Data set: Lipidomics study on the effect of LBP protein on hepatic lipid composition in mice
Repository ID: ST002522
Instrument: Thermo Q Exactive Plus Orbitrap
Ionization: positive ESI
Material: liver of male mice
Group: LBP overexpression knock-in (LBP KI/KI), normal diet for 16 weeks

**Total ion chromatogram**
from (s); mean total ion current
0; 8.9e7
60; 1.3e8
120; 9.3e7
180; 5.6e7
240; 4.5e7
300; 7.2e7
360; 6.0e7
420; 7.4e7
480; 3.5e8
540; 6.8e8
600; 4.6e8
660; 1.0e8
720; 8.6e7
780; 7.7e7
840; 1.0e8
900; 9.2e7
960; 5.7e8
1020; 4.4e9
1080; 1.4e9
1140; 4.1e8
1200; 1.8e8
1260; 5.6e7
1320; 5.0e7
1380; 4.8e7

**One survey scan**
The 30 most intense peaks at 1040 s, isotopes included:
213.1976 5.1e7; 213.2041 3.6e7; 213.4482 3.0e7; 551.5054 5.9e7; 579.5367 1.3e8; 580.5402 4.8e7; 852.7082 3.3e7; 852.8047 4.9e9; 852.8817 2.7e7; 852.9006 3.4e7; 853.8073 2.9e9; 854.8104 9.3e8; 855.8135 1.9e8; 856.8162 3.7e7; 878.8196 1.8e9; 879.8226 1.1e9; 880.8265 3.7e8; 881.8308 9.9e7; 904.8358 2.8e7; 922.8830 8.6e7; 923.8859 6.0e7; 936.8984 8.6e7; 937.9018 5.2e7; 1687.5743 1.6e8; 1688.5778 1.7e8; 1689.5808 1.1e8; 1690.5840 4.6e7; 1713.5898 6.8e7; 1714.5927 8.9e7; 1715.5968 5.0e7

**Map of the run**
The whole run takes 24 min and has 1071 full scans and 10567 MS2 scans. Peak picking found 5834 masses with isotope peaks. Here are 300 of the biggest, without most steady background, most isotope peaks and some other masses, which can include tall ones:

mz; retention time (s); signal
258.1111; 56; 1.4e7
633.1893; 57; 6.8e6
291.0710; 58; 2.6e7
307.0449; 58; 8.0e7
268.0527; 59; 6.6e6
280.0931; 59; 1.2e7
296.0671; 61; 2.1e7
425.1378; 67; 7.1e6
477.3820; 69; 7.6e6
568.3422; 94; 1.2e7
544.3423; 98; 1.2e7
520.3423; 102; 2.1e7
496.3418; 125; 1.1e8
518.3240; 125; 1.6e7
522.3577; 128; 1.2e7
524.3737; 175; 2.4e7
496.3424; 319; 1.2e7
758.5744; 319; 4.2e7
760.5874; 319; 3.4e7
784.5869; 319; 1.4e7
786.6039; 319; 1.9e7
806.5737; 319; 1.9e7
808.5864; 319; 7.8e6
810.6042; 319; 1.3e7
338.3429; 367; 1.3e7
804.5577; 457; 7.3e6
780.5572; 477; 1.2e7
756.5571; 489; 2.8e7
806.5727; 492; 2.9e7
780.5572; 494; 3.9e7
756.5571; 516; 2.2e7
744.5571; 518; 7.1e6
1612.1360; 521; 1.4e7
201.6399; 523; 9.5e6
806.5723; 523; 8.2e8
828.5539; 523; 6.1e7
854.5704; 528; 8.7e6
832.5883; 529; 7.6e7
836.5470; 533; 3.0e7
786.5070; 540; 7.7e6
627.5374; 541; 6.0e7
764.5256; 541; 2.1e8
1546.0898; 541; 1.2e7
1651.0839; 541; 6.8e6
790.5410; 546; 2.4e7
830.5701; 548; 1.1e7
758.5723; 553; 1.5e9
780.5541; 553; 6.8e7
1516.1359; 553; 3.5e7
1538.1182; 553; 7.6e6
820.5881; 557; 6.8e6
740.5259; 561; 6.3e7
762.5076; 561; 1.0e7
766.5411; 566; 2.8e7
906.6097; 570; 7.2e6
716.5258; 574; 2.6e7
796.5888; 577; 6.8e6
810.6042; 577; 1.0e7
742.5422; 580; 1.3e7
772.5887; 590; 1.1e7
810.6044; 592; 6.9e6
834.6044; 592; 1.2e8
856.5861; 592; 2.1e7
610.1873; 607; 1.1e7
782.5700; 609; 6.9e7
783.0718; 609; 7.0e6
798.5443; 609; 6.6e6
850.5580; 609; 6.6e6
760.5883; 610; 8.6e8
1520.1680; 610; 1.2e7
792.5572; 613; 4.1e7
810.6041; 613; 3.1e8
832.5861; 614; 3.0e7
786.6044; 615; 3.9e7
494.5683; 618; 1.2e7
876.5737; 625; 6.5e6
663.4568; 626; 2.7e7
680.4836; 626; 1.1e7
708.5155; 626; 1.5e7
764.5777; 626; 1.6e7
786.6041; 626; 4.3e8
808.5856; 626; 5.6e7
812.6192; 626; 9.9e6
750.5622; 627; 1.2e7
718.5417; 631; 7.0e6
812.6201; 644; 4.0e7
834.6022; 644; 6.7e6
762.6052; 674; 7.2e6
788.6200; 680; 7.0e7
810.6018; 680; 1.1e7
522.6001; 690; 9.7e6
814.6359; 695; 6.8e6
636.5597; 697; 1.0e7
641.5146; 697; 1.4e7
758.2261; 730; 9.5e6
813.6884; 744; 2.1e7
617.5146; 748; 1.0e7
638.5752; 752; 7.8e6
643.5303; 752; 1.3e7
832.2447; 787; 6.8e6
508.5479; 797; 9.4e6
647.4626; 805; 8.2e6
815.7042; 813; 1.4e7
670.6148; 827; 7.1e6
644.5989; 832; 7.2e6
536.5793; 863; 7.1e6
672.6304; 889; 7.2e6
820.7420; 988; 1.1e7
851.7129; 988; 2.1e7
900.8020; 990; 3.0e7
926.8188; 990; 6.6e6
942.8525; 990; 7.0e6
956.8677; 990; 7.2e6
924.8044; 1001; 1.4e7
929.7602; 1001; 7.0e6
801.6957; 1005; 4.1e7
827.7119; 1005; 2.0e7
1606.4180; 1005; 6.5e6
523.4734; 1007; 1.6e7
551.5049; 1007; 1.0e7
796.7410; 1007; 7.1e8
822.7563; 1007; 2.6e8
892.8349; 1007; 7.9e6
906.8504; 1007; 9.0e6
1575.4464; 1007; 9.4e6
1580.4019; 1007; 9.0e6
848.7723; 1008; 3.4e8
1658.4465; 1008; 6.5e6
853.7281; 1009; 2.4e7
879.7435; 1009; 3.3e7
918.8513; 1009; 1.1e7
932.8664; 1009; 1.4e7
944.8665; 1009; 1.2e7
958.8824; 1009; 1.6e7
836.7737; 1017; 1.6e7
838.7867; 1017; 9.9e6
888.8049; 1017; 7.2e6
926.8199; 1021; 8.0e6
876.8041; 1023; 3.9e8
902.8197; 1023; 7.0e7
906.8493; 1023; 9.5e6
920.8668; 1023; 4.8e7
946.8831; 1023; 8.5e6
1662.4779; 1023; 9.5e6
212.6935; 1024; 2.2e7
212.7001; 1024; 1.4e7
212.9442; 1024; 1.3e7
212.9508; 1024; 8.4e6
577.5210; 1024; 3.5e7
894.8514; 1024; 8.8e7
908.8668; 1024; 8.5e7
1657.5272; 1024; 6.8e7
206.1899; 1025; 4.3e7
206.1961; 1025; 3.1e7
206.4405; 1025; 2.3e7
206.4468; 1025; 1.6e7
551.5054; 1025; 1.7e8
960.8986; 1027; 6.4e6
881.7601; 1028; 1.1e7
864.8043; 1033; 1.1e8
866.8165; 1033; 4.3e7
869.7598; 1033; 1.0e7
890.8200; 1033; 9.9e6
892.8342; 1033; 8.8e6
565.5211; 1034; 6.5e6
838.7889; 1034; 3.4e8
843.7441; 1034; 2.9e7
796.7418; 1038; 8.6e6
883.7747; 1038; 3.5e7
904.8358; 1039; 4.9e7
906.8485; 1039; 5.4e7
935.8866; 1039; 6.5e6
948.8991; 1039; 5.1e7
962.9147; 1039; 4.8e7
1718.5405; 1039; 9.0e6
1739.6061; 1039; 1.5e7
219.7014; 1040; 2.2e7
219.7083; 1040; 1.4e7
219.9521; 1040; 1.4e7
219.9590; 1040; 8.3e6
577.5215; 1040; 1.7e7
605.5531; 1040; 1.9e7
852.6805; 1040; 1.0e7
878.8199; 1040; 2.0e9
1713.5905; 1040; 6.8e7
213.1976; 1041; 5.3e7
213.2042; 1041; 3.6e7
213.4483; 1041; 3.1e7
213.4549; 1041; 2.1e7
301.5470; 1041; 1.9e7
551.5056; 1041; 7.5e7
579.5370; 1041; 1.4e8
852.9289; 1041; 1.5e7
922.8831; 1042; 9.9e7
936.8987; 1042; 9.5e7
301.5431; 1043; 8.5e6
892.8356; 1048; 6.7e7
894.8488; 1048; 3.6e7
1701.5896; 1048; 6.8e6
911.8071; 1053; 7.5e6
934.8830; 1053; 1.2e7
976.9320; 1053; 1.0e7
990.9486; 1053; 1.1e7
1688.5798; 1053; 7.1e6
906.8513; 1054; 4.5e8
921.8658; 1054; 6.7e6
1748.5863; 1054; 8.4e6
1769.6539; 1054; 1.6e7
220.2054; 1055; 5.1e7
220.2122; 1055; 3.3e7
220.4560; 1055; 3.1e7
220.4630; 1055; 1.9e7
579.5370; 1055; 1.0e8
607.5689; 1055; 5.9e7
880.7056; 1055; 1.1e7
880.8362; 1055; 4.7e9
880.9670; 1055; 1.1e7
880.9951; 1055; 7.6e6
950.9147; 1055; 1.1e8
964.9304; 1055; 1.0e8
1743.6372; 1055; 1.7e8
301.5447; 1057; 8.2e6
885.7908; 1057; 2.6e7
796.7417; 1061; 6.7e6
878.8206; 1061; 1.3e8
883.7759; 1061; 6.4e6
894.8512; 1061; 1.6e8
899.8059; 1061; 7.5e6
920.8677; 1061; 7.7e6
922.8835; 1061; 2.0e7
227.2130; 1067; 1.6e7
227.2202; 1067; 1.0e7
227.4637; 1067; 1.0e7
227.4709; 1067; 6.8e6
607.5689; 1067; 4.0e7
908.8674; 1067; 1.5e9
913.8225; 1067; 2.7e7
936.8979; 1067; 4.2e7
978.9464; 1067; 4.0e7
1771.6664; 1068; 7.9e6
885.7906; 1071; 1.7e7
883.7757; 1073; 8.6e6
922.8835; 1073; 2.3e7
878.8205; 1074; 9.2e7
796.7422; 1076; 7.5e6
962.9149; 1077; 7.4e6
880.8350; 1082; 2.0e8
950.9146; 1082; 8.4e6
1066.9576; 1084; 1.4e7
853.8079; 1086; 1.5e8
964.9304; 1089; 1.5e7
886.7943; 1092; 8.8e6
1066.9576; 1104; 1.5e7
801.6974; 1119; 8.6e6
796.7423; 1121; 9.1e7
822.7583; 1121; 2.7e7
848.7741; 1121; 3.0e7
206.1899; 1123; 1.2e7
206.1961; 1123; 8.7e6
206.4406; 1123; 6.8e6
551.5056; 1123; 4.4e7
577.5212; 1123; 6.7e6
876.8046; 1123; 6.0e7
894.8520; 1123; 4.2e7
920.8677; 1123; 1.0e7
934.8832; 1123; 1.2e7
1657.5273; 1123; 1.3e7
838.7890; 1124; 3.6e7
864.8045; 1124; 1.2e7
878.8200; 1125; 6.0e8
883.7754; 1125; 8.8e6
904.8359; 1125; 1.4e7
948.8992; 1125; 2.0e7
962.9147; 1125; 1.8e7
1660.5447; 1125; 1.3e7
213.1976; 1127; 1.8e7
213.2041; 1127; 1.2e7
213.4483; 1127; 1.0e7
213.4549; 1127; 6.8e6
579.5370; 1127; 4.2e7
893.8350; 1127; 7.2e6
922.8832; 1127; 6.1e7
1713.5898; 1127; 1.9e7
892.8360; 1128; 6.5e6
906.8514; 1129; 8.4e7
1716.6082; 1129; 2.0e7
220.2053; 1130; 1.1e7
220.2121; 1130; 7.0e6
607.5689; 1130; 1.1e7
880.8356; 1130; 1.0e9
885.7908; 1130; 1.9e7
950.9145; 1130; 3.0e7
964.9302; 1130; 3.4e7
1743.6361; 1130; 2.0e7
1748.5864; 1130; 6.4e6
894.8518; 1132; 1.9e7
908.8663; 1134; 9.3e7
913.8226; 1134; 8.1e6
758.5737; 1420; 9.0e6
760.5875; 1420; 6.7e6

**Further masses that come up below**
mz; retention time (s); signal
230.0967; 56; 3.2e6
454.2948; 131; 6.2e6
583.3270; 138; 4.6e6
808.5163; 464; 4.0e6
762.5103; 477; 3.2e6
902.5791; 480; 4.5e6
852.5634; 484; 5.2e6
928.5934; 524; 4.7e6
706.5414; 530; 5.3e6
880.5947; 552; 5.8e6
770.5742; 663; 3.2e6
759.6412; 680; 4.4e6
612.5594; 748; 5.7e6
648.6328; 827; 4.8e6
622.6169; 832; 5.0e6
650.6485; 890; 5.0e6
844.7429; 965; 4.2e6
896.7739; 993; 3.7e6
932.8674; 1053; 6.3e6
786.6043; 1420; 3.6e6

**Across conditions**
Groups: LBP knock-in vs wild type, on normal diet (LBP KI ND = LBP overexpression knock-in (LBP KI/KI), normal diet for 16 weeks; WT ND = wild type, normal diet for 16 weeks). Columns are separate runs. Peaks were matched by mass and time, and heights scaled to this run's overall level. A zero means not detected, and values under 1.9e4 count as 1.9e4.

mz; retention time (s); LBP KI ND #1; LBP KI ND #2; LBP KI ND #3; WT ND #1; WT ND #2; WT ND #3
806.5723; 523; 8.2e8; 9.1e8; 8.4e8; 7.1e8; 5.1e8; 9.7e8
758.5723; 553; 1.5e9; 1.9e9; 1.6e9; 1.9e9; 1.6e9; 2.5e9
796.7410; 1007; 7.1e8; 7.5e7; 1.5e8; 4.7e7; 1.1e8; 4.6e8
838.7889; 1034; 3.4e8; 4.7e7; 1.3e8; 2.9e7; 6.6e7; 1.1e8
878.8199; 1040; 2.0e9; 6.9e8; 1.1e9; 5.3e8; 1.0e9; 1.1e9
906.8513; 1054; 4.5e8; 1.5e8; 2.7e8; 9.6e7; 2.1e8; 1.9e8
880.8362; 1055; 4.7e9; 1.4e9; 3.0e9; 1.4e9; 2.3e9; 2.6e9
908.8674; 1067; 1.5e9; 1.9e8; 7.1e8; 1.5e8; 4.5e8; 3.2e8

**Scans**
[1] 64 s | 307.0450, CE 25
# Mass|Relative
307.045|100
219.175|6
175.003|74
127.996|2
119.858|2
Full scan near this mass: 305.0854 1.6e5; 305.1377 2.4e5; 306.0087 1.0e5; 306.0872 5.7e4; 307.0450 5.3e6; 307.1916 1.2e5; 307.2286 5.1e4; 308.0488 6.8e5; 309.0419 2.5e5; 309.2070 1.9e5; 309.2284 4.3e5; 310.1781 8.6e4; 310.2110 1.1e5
[M+K]+ of C10H12N4O5, probably Inosine, O=c1nc[nH]c2c1ncn2C1OC(CO)C(O)C1O. (p = 0.83). Class: Purine nucleosides. This ion alone may not settle the call.
Peak assignments: 307.045 C10H12KN4O5+ precursor; 175.003 C5H4KN4O+

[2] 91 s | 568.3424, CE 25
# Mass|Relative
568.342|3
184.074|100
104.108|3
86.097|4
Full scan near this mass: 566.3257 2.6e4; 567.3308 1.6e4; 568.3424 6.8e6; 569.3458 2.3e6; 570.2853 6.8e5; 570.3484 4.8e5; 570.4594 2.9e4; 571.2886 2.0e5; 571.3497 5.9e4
Level 3: LPC 22:6 | C30H50NO7P | [M+H]+.
Peak assignments: 568.342 C30H51NO7P+ precursor; 184.074 C5H15NO4P+

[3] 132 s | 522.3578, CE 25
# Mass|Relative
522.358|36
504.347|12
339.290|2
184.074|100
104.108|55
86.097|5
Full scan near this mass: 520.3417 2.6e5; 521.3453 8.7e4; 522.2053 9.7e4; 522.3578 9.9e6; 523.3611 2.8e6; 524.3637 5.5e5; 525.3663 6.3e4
[M+H]+ of LPC 18:1, C26H52NO7P (rule-based lipid annotation).
Peak assignments: 522.358 C26H53NO7P+ precursor; 184.074 C5H15NO4P+; 104.108 C5H14NO+; 86.097 C5H12N+

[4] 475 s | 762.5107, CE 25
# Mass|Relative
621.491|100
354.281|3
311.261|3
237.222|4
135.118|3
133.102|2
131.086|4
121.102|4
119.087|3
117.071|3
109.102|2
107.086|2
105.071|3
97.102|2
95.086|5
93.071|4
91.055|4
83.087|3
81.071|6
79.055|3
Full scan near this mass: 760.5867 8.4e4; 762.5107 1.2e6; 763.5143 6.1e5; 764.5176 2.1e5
[M+H]+ of PE 38:7, C43H72NO8P (rule-based lipid annotation). Only the total of carbons and double bonds is known.
Peak assignments: 121.102 C9H13+; 95.086 C7H11+; 81.071 C6H9+

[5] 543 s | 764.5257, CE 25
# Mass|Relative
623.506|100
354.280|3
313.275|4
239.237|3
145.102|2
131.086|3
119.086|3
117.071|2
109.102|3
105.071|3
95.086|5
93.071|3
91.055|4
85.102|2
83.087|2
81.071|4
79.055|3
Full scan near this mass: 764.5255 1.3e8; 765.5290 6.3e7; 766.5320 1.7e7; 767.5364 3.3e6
PE 38:6, C43H74NO8P, [M+H]+; phosphatidylethanolamine by its class-specific fragments. Only the total of carbons and double bonds is known.
Peak assignments: 313.275 C19H37O3+; 95.086 C7H11+; 91.055 C7H7+

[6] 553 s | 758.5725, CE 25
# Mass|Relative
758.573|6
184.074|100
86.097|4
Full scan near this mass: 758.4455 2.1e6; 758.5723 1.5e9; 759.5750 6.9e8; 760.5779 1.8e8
[M+H]+ of PC 34:2, C42H80NO8P. (p = 0.99).
Peak assignments: 758.573 C42H81NO8P+ precursor; 184.074 C5H15NO4P+

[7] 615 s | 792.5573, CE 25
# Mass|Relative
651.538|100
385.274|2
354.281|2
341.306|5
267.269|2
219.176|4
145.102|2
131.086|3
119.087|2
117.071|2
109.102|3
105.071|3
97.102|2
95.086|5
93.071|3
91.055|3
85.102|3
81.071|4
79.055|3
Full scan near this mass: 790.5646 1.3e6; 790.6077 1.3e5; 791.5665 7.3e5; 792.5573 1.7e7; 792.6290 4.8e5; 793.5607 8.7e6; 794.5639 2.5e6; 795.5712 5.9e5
Fragments are those of a phosphatidylethanolamine. Mass fits PE 40:6, C45H78NO8P, as [M+H]+. Sum composition; the individual chains are not resolved.
Peak assignments: 95.086 C7H11+

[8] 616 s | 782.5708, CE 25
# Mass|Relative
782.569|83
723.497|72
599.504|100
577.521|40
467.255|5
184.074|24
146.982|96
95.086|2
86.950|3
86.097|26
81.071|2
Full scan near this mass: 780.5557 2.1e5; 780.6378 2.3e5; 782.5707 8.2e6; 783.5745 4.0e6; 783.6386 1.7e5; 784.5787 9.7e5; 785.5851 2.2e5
C42H82NO8P, seen as [M+Na]+: PC 34:1. Only the total of carbons and double bonds is known. (phosphatidylcholine).
Peak assignments: 782.569 C42H82NNaO8P+ precursor; 599.504 C37H68NaO4+; 577.521 C35H70NaO4+; 146.982 C2H5NaO4P+; 86.097 C5H12N+

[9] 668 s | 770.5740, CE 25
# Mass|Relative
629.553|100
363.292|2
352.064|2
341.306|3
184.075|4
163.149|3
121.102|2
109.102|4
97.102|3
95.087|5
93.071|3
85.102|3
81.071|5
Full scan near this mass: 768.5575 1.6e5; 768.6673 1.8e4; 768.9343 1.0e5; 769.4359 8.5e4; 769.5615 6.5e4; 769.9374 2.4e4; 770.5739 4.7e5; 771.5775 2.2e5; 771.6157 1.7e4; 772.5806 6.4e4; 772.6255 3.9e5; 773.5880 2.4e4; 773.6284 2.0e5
Lipid: PE 38:3 (C43H80NO8P, [M+H]+). Sum composition; the individual chains are not resolved.
Peak assignments: 629.553 C41H73O4+; 95.087 C7H11+; 81.071 C6H9+

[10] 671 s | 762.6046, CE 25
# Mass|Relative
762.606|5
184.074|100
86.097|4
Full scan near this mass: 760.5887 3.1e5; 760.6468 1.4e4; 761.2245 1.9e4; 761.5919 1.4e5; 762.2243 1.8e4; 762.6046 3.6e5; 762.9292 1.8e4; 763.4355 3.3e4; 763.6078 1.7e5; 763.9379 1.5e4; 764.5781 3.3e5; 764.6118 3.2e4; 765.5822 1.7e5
[M+H]+ of PC 34:0, C42H84NO8P. (p = 0.93).
Peak assignments: 762.606 C42H85NO8P+ precursor; 184.074 C5H15NO4P+

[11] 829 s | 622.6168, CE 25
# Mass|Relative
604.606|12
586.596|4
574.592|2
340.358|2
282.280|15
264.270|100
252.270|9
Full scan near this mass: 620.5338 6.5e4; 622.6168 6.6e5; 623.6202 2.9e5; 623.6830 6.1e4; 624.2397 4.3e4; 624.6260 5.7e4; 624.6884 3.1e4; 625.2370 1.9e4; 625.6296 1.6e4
ceramide; Cer 18:1;O2/22:0; C40H79NO3; [M+H]+. Double-bond positions are not determined.
Peak assignments: 604.606 C40H78NO2+ (loss of H2O)

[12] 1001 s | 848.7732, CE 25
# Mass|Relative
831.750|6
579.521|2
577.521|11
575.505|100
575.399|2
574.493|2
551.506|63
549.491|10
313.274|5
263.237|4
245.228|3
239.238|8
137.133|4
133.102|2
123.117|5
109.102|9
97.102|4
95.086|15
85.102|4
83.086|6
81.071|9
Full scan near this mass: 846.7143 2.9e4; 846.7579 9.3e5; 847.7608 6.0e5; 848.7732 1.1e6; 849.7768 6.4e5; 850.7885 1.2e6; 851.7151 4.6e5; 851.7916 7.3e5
[M+NH4]+ of TG 50:2, C53H98O6 (rule-based lipid annotation). Sum composition; the individual chains are not resolved.
Peak assignments: 831.750 C53H99O6+ (loss of NH3); 549.491 C35H65O4+; 137.133 C10H17+; 123.117 C9H15+; 109.102 C8H13+; 97.102 C7H13+; 95.086 C7H11+; 85.102 C6H13+; 83.086 C6H11+; 81.071 C6H9+

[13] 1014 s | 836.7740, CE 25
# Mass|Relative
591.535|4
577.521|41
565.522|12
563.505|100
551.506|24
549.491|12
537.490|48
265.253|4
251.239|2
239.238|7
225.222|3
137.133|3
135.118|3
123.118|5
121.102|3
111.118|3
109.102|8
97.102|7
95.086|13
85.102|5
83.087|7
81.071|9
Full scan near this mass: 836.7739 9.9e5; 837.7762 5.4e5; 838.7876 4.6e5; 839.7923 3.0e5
Level 3: TG 49:1 | C52H98O6 | [M+NH4]+.
Peak assignments: 549.491 C35H65O4+; 239.238 C16H31O+; 123.118 C9H15+; 109.102 C8H13+; 97.102 C7H13+; 95.086 C7H11+; 85.102 C6H13+; 83.087 C6H11+; 81.071 C6H9+

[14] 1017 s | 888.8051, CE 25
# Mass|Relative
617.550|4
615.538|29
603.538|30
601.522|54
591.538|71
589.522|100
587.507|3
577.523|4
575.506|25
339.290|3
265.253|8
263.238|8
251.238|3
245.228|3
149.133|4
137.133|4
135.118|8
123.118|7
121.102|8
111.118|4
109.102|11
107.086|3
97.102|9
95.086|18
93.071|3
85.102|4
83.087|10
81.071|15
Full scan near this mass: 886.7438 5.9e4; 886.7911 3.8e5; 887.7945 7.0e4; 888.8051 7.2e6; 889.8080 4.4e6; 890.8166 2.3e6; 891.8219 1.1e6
triacylglycerol; TG 53:3; C56H102O6; [M+NH4]+.
Peak assignments: 615.538 C40H71O4+; 603.538 C39H71O4+; 591.538 C38H71O4+; 263.238 C18H31O+; 149.133 C11H17+; 135.118 C10H15+; 123.118 C9H15+; 121.102 C9H13+; 111.118 C8H15+; 109.102 C8H13+; 97.102 C7H13+; 95.086 C7H11+; 83.087 C6H11+; 81.071 C6H9+

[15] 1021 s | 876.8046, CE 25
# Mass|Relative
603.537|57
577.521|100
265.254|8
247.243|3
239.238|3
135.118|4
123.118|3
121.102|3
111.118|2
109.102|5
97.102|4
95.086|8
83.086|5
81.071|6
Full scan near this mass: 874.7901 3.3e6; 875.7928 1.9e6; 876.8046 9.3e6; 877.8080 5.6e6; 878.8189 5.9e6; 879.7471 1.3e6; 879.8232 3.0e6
triacylglycerol; TG 52:2; C55H102O6; [M+NH4]+. Sum composition; the individual chains are not resolved.
Peak assignments: 109.102 C8H13+; 97.102 C7H13+; 95.086 C7H11+; 83.086 C6H11+; 81.071 C6H9+

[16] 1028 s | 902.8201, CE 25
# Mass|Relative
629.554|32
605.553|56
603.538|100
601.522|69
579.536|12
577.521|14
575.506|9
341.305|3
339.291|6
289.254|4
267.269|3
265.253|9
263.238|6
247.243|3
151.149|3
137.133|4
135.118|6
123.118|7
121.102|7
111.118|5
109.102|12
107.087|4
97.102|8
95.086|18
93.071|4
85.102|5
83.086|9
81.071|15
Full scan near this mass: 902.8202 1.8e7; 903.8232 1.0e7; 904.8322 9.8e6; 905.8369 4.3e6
triacylglycerol; TG 54:3; C57H104O6; [M+NH4]+.
Peak assignments: 629.554 C41H73O4+; 605.553 C39H73O4+; 603.538 C39H71O4+; 601.522 C39H69O4+; 575.506 C37H67O4+; 137.133 C10H17+; 135.118 C10H15+; 123.118 C9H15+; 121.102 C9H13+; 111.118 C8H15+; 109.102 C8H13+; 97.102 C7H13+; 95.086 C7H11+; 93.071 C7H9+; 85.102 C6H13+; 83.086 C6H11+; 81.071 C6H9+

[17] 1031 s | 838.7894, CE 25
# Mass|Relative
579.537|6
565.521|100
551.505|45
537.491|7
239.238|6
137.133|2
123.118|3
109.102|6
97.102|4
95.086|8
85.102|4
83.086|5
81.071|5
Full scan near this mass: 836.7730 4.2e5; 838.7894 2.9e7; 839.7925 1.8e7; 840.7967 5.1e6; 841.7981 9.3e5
Lipid: TG 49:0 (C52H100O6, [M+NH4]+). Only the total of carbons and double bonds is known.
Peak assignments: 537.491 C34H65O4+; 109.102 C8H13+; 95.086 C7H11+; 85.102 C6H13+; 83.086 C6H11+; 81.071 C6H9+

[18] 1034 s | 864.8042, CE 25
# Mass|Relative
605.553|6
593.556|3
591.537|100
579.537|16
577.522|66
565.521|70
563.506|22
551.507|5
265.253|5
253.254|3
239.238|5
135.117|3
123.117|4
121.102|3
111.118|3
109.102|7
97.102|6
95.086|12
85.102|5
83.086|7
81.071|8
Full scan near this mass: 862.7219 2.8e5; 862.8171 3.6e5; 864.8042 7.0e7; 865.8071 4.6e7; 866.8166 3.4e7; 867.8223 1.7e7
[M+NH4]+ of TG 51:1, C54H102O6 (rule-based lipid annotation).
Peak assignments: 551.507 C35H67O4+; 123.117 C9H15+; 109.102 C8H13+; 97.102 C7H13+; 95.086 C7H11+; 85.102 C6H13+; 83.086 C6H11+; 81.071 C6H9+

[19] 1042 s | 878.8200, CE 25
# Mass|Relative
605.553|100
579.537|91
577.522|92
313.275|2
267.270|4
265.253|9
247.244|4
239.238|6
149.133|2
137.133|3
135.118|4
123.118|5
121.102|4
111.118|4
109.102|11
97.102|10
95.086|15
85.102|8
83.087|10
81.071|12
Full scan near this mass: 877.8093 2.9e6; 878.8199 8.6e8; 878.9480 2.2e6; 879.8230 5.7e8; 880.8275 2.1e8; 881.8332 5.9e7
triacylglycerol; TG 52:1; C55H104O6; [M+NH4]+. Sum composition; the individual chains are not resolved.
Peak assignments: 605.553 C39H73O4+; 267.270 C18H35O+; 239.238 C16H31O+; 123.118 C9H15+; 121.102 C9H13+; 111.118 C8H15+; 109.102 C8H13+; 97.102 C7H13+; 95.086 C7H11+; 85.102 C6H13+; 83.087 C6H11+; 81.071 C6H9+

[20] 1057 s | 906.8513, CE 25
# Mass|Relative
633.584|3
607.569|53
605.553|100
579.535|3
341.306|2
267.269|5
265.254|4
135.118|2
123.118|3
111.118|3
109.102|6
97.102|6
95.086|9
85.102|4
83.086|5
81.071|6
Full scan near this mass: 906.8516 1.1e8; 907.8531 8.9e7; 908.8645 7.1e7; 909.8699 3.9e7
[M+NH4]+ of TG 54:1, C57H108O6 (rule-based lipid annotation). Sum composition; the individual chains are not resolved.
Peak assignments: 607.569 C39H75O4+; 109.102 C8H13+; 97.102 C7H13+; 95.086 C7H11+; 83.086 C6H11+; 81.071 C6H9+

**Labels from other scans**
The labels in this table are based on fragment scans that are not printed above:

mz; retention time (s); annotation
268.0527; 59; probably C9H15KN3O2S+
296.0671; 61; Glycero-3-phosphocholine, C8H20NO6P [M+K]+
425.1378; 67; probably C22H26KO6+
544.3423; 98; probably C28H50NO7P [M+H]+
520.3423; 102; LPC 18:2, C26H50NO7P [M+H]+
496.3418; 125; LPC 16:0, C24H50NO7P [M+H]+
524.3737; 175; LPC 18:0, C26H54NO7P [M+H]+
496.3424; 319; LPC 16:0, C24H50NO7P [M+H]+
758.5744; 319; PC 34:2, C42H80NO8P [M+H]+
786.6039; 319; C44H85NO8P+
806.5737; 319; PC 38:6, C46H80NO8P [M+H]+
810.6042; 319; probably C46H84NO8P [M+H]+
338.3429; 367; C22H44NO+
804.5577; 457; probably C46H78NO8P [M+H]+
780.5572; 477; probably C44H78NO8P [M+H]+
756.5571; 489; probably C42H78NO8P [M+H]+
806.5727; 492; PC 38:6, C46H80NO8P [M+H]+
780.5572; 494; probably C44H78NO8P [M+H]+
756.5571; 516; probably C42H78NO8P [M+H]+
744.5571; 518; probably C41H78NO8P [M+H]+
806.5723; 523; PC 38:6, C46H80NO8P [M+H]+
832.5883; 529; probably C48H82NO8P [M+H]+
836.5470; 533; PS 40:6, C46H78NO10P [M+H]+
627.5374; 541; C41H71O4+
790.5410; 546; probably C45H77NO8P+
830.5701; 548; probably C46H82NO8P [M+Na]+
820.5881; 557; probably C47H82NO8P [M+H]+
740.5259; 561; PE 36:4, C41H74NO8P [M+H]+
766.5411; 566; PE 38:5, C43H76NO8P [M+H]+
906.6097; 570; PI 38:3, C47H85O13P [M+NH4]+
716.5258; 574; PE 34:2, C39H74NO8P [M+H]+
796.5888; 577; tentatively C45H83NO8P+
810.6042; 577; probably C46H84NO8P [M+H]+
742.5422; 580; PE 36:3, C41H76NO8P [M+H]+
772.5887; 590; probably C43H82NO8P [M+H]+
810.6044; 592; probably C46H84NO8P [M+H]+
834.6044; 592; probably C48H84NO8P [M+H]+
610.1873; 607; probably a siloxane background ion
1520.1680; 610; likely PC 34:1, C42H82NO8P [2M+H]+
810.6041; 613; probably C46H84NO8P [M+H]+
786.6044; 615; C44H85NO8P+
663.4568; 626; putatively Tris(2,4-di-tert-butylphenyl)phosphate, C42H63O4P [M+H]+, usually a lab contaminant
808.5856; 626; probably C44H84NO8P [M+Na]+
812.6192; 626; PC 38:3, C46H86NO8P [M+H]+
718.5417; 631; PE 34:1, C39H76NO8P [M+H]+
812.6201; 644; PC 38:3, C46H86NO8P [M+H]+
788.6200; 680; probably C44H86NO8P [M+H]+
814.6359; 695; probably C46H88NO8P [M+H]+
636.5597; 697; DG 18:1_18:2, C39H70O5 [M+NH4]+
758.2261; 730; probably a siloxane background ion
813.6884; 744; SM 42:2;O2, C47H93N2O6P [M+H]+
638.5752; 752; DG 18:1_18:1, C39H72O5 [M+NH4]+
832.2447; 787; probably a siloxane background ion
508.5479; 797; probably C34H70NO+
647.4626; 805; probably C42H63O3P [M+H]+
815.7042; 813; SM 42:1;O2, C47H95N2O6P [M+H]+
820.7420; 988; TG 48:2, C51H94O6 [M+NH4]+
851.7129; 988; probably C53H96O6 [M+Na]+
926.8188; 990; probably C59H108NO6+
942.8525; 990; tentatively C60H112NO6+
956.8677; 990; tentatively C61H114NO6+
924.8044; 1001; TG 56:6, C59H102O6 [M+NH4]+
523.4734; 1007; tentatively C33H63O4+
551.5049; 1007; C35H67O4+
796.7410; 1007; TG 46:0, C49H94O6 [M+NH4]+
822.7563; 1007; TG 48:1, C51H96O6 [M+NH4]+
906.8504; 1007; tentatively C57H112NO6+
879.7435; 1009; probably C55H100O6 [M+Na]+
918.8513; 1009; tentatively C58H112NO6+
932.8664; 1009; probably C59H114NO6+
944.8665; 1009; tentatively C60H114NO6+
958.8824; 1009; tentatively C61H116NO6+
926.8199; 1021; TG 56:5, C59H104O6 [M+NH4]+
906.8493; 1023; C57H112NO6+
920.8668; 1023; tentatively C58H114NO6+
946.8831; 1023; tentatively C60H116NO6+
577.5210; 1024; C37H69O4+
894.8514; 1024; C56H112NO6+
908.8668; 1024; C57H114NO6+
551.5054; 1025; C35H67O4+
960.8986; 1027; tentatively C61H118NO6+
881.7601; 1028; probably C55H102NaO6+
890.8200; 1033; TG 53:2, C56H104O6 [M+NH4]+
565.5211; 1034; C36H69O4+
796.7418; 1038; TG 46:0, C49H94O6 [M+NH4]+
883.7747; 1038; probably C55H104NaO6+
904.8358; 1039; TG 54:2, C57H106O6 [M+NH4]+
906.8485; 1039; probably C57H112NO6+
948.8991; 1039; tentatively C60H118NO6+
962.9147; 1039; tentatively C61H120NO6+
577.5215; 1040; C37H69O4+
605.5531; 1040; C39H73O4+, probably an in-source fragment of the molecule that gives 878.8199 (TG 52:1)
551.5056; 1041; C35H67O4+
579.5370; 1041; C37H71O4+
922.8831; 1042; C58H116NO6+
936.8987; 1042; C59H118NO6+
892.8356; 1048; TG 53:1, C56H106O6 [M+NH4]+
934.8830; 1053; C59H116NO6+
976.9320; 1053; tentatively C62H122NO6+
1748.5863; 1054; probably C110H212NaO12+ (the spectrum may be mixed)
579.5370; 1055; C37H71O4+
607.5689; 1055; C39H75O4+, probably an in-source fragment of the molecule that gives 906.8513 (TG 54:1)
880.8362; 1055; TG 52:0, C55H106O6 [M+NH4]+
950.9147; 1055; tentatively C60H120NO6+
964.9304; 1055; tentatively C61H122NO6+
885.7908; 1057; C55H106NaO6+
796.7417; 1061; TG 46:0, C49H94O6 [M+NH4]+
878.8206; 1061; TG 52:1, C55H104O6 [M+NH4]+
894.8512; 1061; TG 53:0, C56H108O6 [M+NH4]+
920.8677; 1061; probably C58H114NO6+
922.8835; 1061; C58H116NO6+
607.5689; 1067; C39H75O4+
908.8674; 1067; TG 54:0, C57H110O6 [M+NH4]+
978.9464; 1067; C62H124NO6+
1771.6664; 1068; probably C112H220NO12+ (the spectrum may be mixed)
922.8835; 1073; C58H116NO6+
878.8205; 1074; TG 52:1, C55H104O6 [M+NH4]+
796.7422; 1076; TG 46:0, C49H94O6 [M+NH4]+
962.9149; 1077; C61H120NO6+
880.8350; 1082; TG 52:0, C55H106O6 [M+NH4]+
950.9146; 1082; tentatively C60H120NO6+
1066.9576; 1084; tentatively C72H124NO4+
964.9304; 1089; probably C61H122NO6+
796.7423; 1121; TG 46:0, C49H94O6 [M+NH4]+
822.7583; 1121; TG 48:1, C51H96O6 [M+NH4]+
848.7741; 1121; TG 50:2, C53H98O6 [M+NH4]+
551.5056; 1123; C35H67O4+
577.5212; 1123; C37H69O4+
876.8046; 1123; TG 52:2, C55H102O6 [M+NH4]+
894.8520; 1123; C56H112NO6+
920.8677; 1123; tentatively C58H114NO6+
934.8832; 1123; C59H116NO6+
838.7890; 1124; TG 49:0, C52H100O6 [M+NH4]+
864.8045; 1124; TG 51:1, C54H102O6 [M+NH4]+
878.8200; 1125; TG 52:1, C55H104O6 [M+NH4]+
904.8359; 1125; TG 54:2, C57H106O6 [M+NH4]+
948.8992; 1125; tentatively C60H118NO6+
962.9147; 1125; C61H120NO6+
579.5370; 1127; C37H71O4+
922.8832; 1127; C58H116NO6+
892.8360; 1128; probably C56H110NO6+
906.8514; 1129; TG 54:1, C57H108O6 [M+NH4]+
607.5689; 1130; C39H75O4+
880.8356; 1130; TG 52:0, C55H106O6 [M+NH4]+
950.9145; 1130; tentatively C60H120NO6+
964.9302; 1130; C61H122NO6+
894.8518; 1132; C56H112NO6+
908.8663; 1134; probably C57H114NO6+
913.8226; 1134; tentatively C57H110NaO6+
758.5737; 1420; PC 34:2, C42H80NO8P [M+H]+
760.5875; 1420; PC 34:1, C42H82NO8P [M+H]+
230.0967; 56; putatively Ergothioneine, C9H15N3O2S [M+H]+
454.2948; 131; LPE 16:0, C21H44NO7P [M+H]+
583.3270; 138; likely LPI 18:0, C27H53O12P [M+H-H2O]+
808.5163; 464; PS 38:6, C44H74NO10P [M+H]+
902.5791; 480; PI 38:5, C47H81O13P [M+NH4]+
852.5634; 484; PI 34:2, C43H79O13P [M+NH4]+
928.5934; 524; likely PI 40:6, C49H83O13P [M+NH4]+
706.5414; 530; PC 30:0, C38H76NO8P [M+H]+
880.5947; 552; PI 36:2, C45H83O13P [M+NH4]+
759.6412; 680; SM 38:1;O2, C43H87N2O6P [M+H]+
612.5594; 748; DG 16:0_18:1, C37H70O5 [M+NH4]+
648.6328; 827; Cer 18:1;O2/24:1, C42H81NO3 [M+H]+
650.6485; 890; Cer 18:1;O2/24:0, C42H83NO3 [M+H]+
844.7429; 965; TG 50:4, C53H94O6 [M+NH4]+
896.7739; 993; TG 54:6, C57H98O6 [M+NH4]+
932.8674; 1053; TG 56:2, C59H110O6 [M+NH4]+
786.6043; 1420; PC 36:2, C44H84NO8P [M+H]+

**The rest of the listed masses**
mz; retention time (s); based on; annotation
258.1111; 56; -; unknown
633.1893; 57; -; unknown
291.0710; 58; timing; probably [M+Na]+ of the molecule that gives 307.0449 (likely Inosine)
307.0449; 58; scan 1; likely Inosine, C10H12N4O5 [M+K]+
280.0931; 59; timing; probably [M+Na]+ of the molecule that gives 296.0671 (Glycero-3-phosphocholine)
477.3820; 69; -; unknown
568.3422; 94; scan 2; LPC 22:6, C30H50NO7P [M+H]+
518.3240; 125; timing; probably [M+Na]+ of the molecule that gives 496.3418 (LPC 16:0)
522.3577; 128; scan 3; LPC 18:1, C26H52NO7P [M+H]+
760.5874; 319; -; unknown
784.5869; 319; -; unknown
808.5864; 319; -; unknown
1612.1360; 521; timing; probably [2M+H]+ of the molecule that gives 806.5723 (PC 38:6)
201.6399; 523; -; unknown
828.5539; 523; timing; probably [M+Na]+ of the molecule that gives 806.5723 (PC 38:6)
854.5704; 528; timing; probably [M+Na]+ of the molecule that gives 832.5883 (C48H82NO8P)
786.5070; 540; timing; probably [M+Na]+ of the molecule that gives 764.5256 (PE 38:6)
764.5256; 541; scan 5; PE 38:6, C43H74NO8P [M+H]+
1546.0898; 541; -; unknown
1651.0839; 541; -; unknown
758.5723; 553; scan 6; PC 34:2, C42H80NO8P [M+H]+
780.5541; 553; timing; probably [M+Na]+ of the molecule that gives 758.5723 (PC 34:2)
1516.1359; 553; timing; probably [2M+H]+ of the molecule that gives 758.5723 (PC 34:2)
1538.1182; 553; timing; probably [2M+Na]+ of the molecule that gives 758.5723 (PC 34:2)
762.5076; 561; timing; probably [M+Na]+ of the molecule that gives 740.5259 (PE 36:4)
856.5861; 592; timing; probably [M+Na]+ of the molecule that gives 834.6044 (C48H84NO8P)
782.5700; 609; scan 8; putatively PC 34:1, C42H82NO8P [M+Na]+
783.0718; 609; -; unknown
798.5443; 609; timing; probably [M+K]+ of the molecule that gives 782.5700 (putatively PC 34:1)
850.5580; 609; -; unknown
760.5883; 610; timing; probably [M+H]+ of the molecule that gives 782.5700 (putatively PC 34:1)
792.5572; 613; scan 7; PE 40:6, C45H78NO8P [M+H]+
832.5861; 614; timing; probably [M+Na]+ of the molecule that gives 810.6041 (C46H84NO8P)
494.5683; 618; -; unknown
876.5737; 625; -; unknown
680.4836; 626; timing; probably [M+NH4]+ of the molecule that gives 663.4568 (putatively Tris(2,4-di-tert-butylphenyl)phosphate), usually a lab contaminant
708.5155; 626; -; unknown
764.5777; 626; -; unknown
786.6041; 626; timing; probably [M+H]+ of the molecule that gives 808.5856 (C44H84NO8P)
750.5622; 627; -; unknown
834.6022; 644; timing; probably [M+Na]+ of the molecule that gives 812.6201 (PC 38:3)
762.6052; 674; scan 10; PC 34:0, C42H84NO8P [M+H]+
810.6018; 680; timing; probably [M+Na]+ of the molecule that gives 788.6200 (C44H86NO8P)
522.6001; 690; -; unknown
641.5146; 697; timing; probably [M+Na]+ of the molecule that gives 636.5597 (DG 18:1_18:2)
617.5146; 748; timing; probably [M+Na]+ of the molecule that gives 612.5594 (DG 16:0_18:1)
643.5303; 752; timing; probably [M+Na]+ of the molecule that gives 638.5752 (DG 18:1_18:1)
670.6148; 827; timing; probably [M+Na]+ of the molecule that gives 648.6328 (Cer 18:1;O2/24:1)
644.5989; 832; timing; probably [M+Na]+ of the molecule that gives 622.6169 (Cer 18:1;O2/22:0)
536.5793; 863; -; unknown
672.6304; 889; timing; probably [M+Na]+ of the molecule that gives 650.6485 (Cer 18:1;O2/24:0)
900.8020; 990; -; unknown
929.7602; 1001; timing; probably [M+Na]+ of the molecule that gives 924.8044 (TG 56:6)
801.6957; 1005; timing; probably [M+Na]+ of the molecule that gives 796.7410 (TG 46:0)
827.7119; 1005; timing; probably [M+Na]+ of the molecule that gives 822.7563 (TG 48:1)
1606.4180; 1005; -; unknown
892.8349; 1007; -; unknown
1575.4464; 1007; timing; probably [2M+NH4]+ of the molecule that gives 796.7410 (TG 46:0)
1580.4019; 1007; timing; probably [2M+Na]+ of the molecule that gives 796.7410 (TG 46:0)
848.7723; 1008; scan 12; TG 50:2, C53H98O6 [M+NH4]+
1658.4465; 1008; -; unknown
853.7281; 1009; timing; probably [M+Na]+ of the molecule that gives 848.7723 (TG 50:2)
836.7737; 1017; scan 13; TG 49:1, C52H98O6 [M+NH4]+
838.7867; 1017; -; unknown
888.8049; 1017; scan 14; TG 53:3, C56H102O6 [M+NH4]+
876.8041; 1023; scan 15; TG 52:2, C55H102O6 [M+NH4]+
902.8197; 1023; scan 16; TG 54:3, C57H104O6 [M+NH4]+
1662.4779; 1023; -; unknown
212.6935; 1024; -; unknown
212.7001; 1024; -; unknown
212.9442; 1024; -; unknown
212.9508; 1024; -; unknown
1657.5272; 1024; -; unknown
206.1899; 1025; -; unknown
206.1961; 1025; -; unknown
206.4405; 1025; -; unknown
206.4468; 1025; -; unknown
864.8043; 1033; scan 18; TG 51:1, C54H102O6 [M+NH4]+
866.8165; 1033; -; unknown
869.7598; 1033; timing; probably [M+Na]+ of the molecule that gives 864.8043 (TG 51:1)
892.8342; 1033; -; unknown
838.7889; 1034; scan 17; TG 49:0, C52H100O6 [M+NH4]+
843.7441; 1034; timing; probably [M+Na]+ of the molecule that gives 838.7889 (TG 49:0)
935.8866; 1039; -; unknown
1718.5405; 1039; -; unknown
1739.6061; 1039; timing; probably [2M+NH4]+ of the molecule that gives 878.8199 (TG 52:1)
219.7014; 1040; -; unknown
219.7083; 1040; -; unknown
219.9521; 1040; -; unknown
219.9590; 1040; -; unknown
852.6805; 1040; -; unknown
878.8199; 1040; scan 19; TG 52:1, C55H104O6 [M+NH4]+
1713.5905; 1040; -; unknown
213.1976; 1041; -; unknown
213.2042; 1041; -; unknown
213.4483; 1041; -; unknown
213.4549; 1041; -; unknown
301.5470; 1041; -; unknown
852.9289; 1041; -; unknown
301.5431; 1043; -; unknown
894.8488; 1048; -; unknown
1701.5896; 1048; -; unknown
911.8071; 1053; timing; probably [M+Na]+ of the molecule that gives 906.8513 (TG 54:1)
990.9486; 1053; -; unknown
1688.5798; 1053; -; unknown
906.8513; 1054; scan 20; TG 54:1, C57H108O6 [M+NH4]+
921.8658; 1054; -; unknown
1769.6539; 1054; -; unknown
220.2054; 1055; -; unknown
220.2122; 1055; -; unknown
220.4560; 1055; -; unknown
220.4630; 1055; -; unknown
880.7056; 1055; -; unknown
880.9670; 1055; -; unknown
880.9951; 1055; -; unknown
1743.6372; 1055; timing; probably [2M+NH4]+ of the molecule that gives 880.8362 (TG 52:0)
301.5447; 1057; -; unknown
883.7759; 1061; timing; probably [M+Na]+ of the molecule that gives 878.8206 (TG 52:1)
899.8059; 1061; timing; probably [M+Na]+ of the molecule that gives 894.8512 (TG 53:0)
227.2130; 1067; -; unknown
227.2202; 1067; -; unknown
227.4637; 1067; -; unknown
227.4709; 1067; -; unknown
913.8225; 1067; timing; probably [M+Na]+ of the molecule that gives 908.8674 (TG 54:0)
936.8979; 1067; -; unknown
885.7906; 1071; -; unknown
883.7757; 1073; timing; probably [M+Na]+ of the molecule that gives 878.8205 (TG 52:1)
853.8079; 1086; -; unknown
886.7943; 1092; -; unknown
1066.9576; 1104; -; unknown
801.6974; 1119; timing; probably [M+Na]+ of the molecule that gives 796.7423 (TG 46:0)
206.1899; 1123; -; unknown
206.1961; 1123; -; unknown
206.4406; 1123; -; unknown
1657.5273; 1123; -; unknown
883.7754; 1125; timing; probably [M+Na]+ of the molecule that gives 878.8200 (TG 52:1)
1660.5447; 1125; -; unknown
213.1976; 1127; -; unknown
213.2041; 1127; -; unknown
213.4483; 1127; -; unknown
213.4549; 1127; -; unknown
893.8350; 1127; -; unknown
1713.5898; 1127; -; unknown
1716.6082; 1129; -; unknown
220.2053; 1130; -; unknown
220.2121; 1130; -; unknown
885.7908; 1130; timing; probably [M+Na]+ of the molecule that gives 880.8356 (TG 52:0)
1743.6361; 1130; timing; probably [2M+NH4]+ of the molecule that gives 880.8356 (TG 52:0)
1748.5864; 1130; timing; probably [2M+Na]+ of the molecule that gives 880.8356 (TG 52:0)
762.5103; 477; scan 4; PE 38:7, C43H72NO8P [M+H]+
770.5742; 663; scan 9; PE 38:3, C43H80NO8P [M+H]+
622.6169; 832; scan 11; Cer 18:1;O2/22:0, C40H79NO3 [M+H]+

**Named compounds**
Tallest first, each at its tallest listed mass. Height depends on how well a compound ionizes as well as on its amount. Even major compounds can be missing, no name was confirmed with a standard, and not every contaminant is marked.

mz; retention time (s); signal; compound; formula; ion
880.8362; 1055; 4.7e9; TG 52:0; C55H106O6; [M+NH4]+
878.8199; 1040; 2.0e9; TG 52:1; C55H104O6; [M+NH4]+
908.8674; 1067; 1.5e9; TG 54:0; C57H110O6; [M+NH4]+
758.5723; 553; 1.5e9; PC 34:2; C42H80NO8P; [M+H]+
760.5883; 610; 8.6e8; putatively PC 34:1; C42H82NO8P; probably [M+H]+
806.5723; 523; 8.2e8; PC 38:6; C46H80NO8P; [M+H]+
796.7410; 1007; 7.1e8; TG 46:0; C49H94O6; [M+NH4]+
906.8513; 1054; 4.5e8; TG 54:1; C57H108O6; [M+NH4]+
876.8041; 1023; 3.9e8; TG 52:2; C55H102O6; [M+NH4]+
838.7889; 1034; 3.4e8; TG 49:0; C52H100O6; [M+NH4]+
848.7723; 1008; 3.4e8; TG 50:2; C53H98O6; [M+NH4]+
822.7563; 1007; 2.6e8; TG 48:1; C51H96O6; [M+NH4]+
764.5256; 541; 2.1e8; PE 38:6; C43H74NO8P; [M+H]+
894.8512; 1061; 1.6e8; TG 53:0; C56H108O6; [M+NH4]+
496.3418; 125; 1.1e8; LPC 16:0; C24H50NO7P; [M+H]+
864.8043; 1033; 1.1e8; TG 51:1; C54H102O6; [M+NH4]+
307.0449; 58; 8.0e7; likely Inosine; C10H12N4O5; [M+K]+
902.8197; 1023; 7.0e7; TG 54:3; C57H104O6; [M+NH4]+
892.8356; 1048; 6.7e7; TG 53:1; C56H106O6; [M+NH4]+
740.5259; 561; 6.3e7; PE 36:4; C41H74NO8P; [M+H]+
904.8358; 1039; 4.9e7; TG 54:2; C57H106O6; [M+NH4]+
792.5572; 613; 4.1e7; PE 40:6; C45H78NO8P; [M+H]+
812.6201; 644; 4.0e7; PC 38:3; C46H86NO8P; [M+H]+
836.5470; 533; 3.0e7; PS 40:6; C46H78NO10P; [M+H]+
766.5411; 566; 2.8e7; PE 38:5; C43H76NO8P; [M+H]+
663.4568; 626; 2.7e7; putatively Tris(2,4-di-tert-butylphenyl)phosphate, usually a lab contaminant; C42H63O4P; [M+H]+
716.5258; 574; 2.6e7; PE 34:2; C39H74NO8P; [M+H]+
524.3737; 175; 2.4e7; LPC 18:0; C26H54NO7P; [M+H]+
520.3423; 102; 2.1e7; LPC 18:2; C26H50NO7P; [M+H]+
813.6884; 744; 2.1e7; SM 42:2;O2; C47H93N2O6P; [M+H]+
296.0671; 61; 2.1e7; Glycero-3-phosphocholine; C8H20NO6P; [M+K]+
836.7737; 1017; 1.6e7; TG 49:1; C52H98O6; [M+NH4]+
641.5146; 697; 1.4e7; DG 18:1_18:2; C39H70O5; probably [M+Na]+
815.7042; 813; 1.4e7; SM 42:1;O2; C47H95N2O6P; [M+H]+
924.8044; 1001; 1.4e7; TG 56:6; C59H102O6; [M+NH4]+
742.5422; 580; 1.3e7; PE 36:3; C41H76NO8P; [M+H]+
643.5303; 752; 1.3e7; DG 18:1_18:1; C39H72O5; probably [M+Na]+
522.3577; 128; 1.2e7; LPC 18:1; C26H52NO7P; [M+H]+
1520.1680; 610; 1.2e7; likely PC 34:1; C42H82NO8P; [2M+H]+
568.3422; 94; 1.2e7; LPC 22:6; C30H50NO7P; [M+H]+
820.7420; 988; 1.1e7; TG 48:2; C51H94O6; [M+NH4]+
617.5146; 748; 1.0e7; DG 16:0_18:1; C37H70O5; probably [M+Na]+
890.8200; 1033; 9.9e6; TG 53:2; C56H104O6; [M+NH4]+
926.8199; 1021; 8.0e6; TG 56:5; C59H104O6; [M+NH4]+
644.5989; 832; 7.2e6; Cer 18:1;O2/22:0; C40H79NO3; probably [M+Na]+
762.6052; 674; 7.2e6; PC 34:0; C42H84NO8P; [M+H]+
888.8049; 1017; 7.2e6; TG 53:3; C56H102O6; [M+NH4]+
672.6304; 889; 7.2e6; Cer 18:1;O2/24:0; C42H83NO3; probably [M+Na]+
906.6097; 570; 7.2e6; PI 38:3; C47H85O13P; [M+NH4]+
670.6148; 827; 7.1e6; Cer 18:1;O2/24:1; C42H81NO3; probably [M+Na]+
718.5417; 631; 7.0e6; PE 34:1; C39H76NO8P; [M+H]+
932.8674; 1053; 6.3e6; TG 56:2; C59H110O6; [M+NH4]+
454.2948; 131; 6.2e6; LPE 16:0; C21H44NO7P; [M+H]+
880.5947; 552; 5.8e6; PI 36:2; C45H83O13P; [M+NH4]+
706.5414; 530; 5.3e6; PC 30:0; C38H76NO8P; [M+H]+
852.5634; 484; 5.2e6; PI 34:2; C43H79O13P; [M+NH4]+
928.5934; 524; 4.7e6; likely PI 40:6; C49H83O13P; [M+NH4]+
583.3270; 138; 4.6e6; likely LPI 18:0; C27H53O12P; [M+H-H2O]+
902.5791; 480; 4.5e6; PI 38:5; C47H81O13P; [M+NH4]+
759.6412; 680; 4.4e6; SM 38:1;O2; C43H87N2O6P; [M+H]+
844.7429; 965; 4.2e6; TG 50:4; C53H94O6; [M+NH4]+
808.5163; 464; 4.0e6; PS 38:6; C44H74NO10P; [M+H]+
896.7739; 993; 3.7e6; TG 54:6; C57H98O6; [M+NH4]+
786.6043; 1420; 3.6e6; PC 36:2; C44H84NO8P; [M+H]+
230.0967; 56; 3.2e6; putatively Ergothioneine; C9H15N3O2S; [M+H]+
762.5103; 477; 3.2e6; PE 38:7; C43H72NO8P; [M+H]+
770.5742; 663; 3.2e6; PE 38:3; C43H80NO8P; [M+H]+

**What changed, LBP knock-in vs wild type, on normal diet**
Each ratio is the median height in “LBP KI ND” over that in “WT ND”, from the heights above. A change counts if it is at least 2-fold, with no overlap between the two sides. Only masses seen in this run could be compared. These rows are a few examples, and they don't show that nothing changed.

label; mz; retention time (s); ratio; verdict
TG 54:0, C57H110O6 [M+NH4]+; 908.8674; 1067; 2.2; no clear change
TG 49:0, C52H100O6 [M+NH4]+; 838.7889; 1034; 1.97; no clear change
TG 54:1, C57H108O6 [M+NH4]+; 906.8513; 1054; 1.4; no clear change
TG 46:0, C49H94O6 [M+NH4]+; 796.7410; 1007; 1.4; no clear change
TG 52:0, C55H106O6 [M+NH4]+; 880.8362; 1055; 1.3; no clear change
PC 38:6, C46H80NO8P [M+H]+; 806.5723; 523; 1.2; no clear change
TG 52:1, C55H104O6 [M+NH4]+; 878.8199; 1040; 1.1; no clear change
PC 34:2, C42H80NO8P [M+H]+; 758.5723; 553; 0.84; no clear change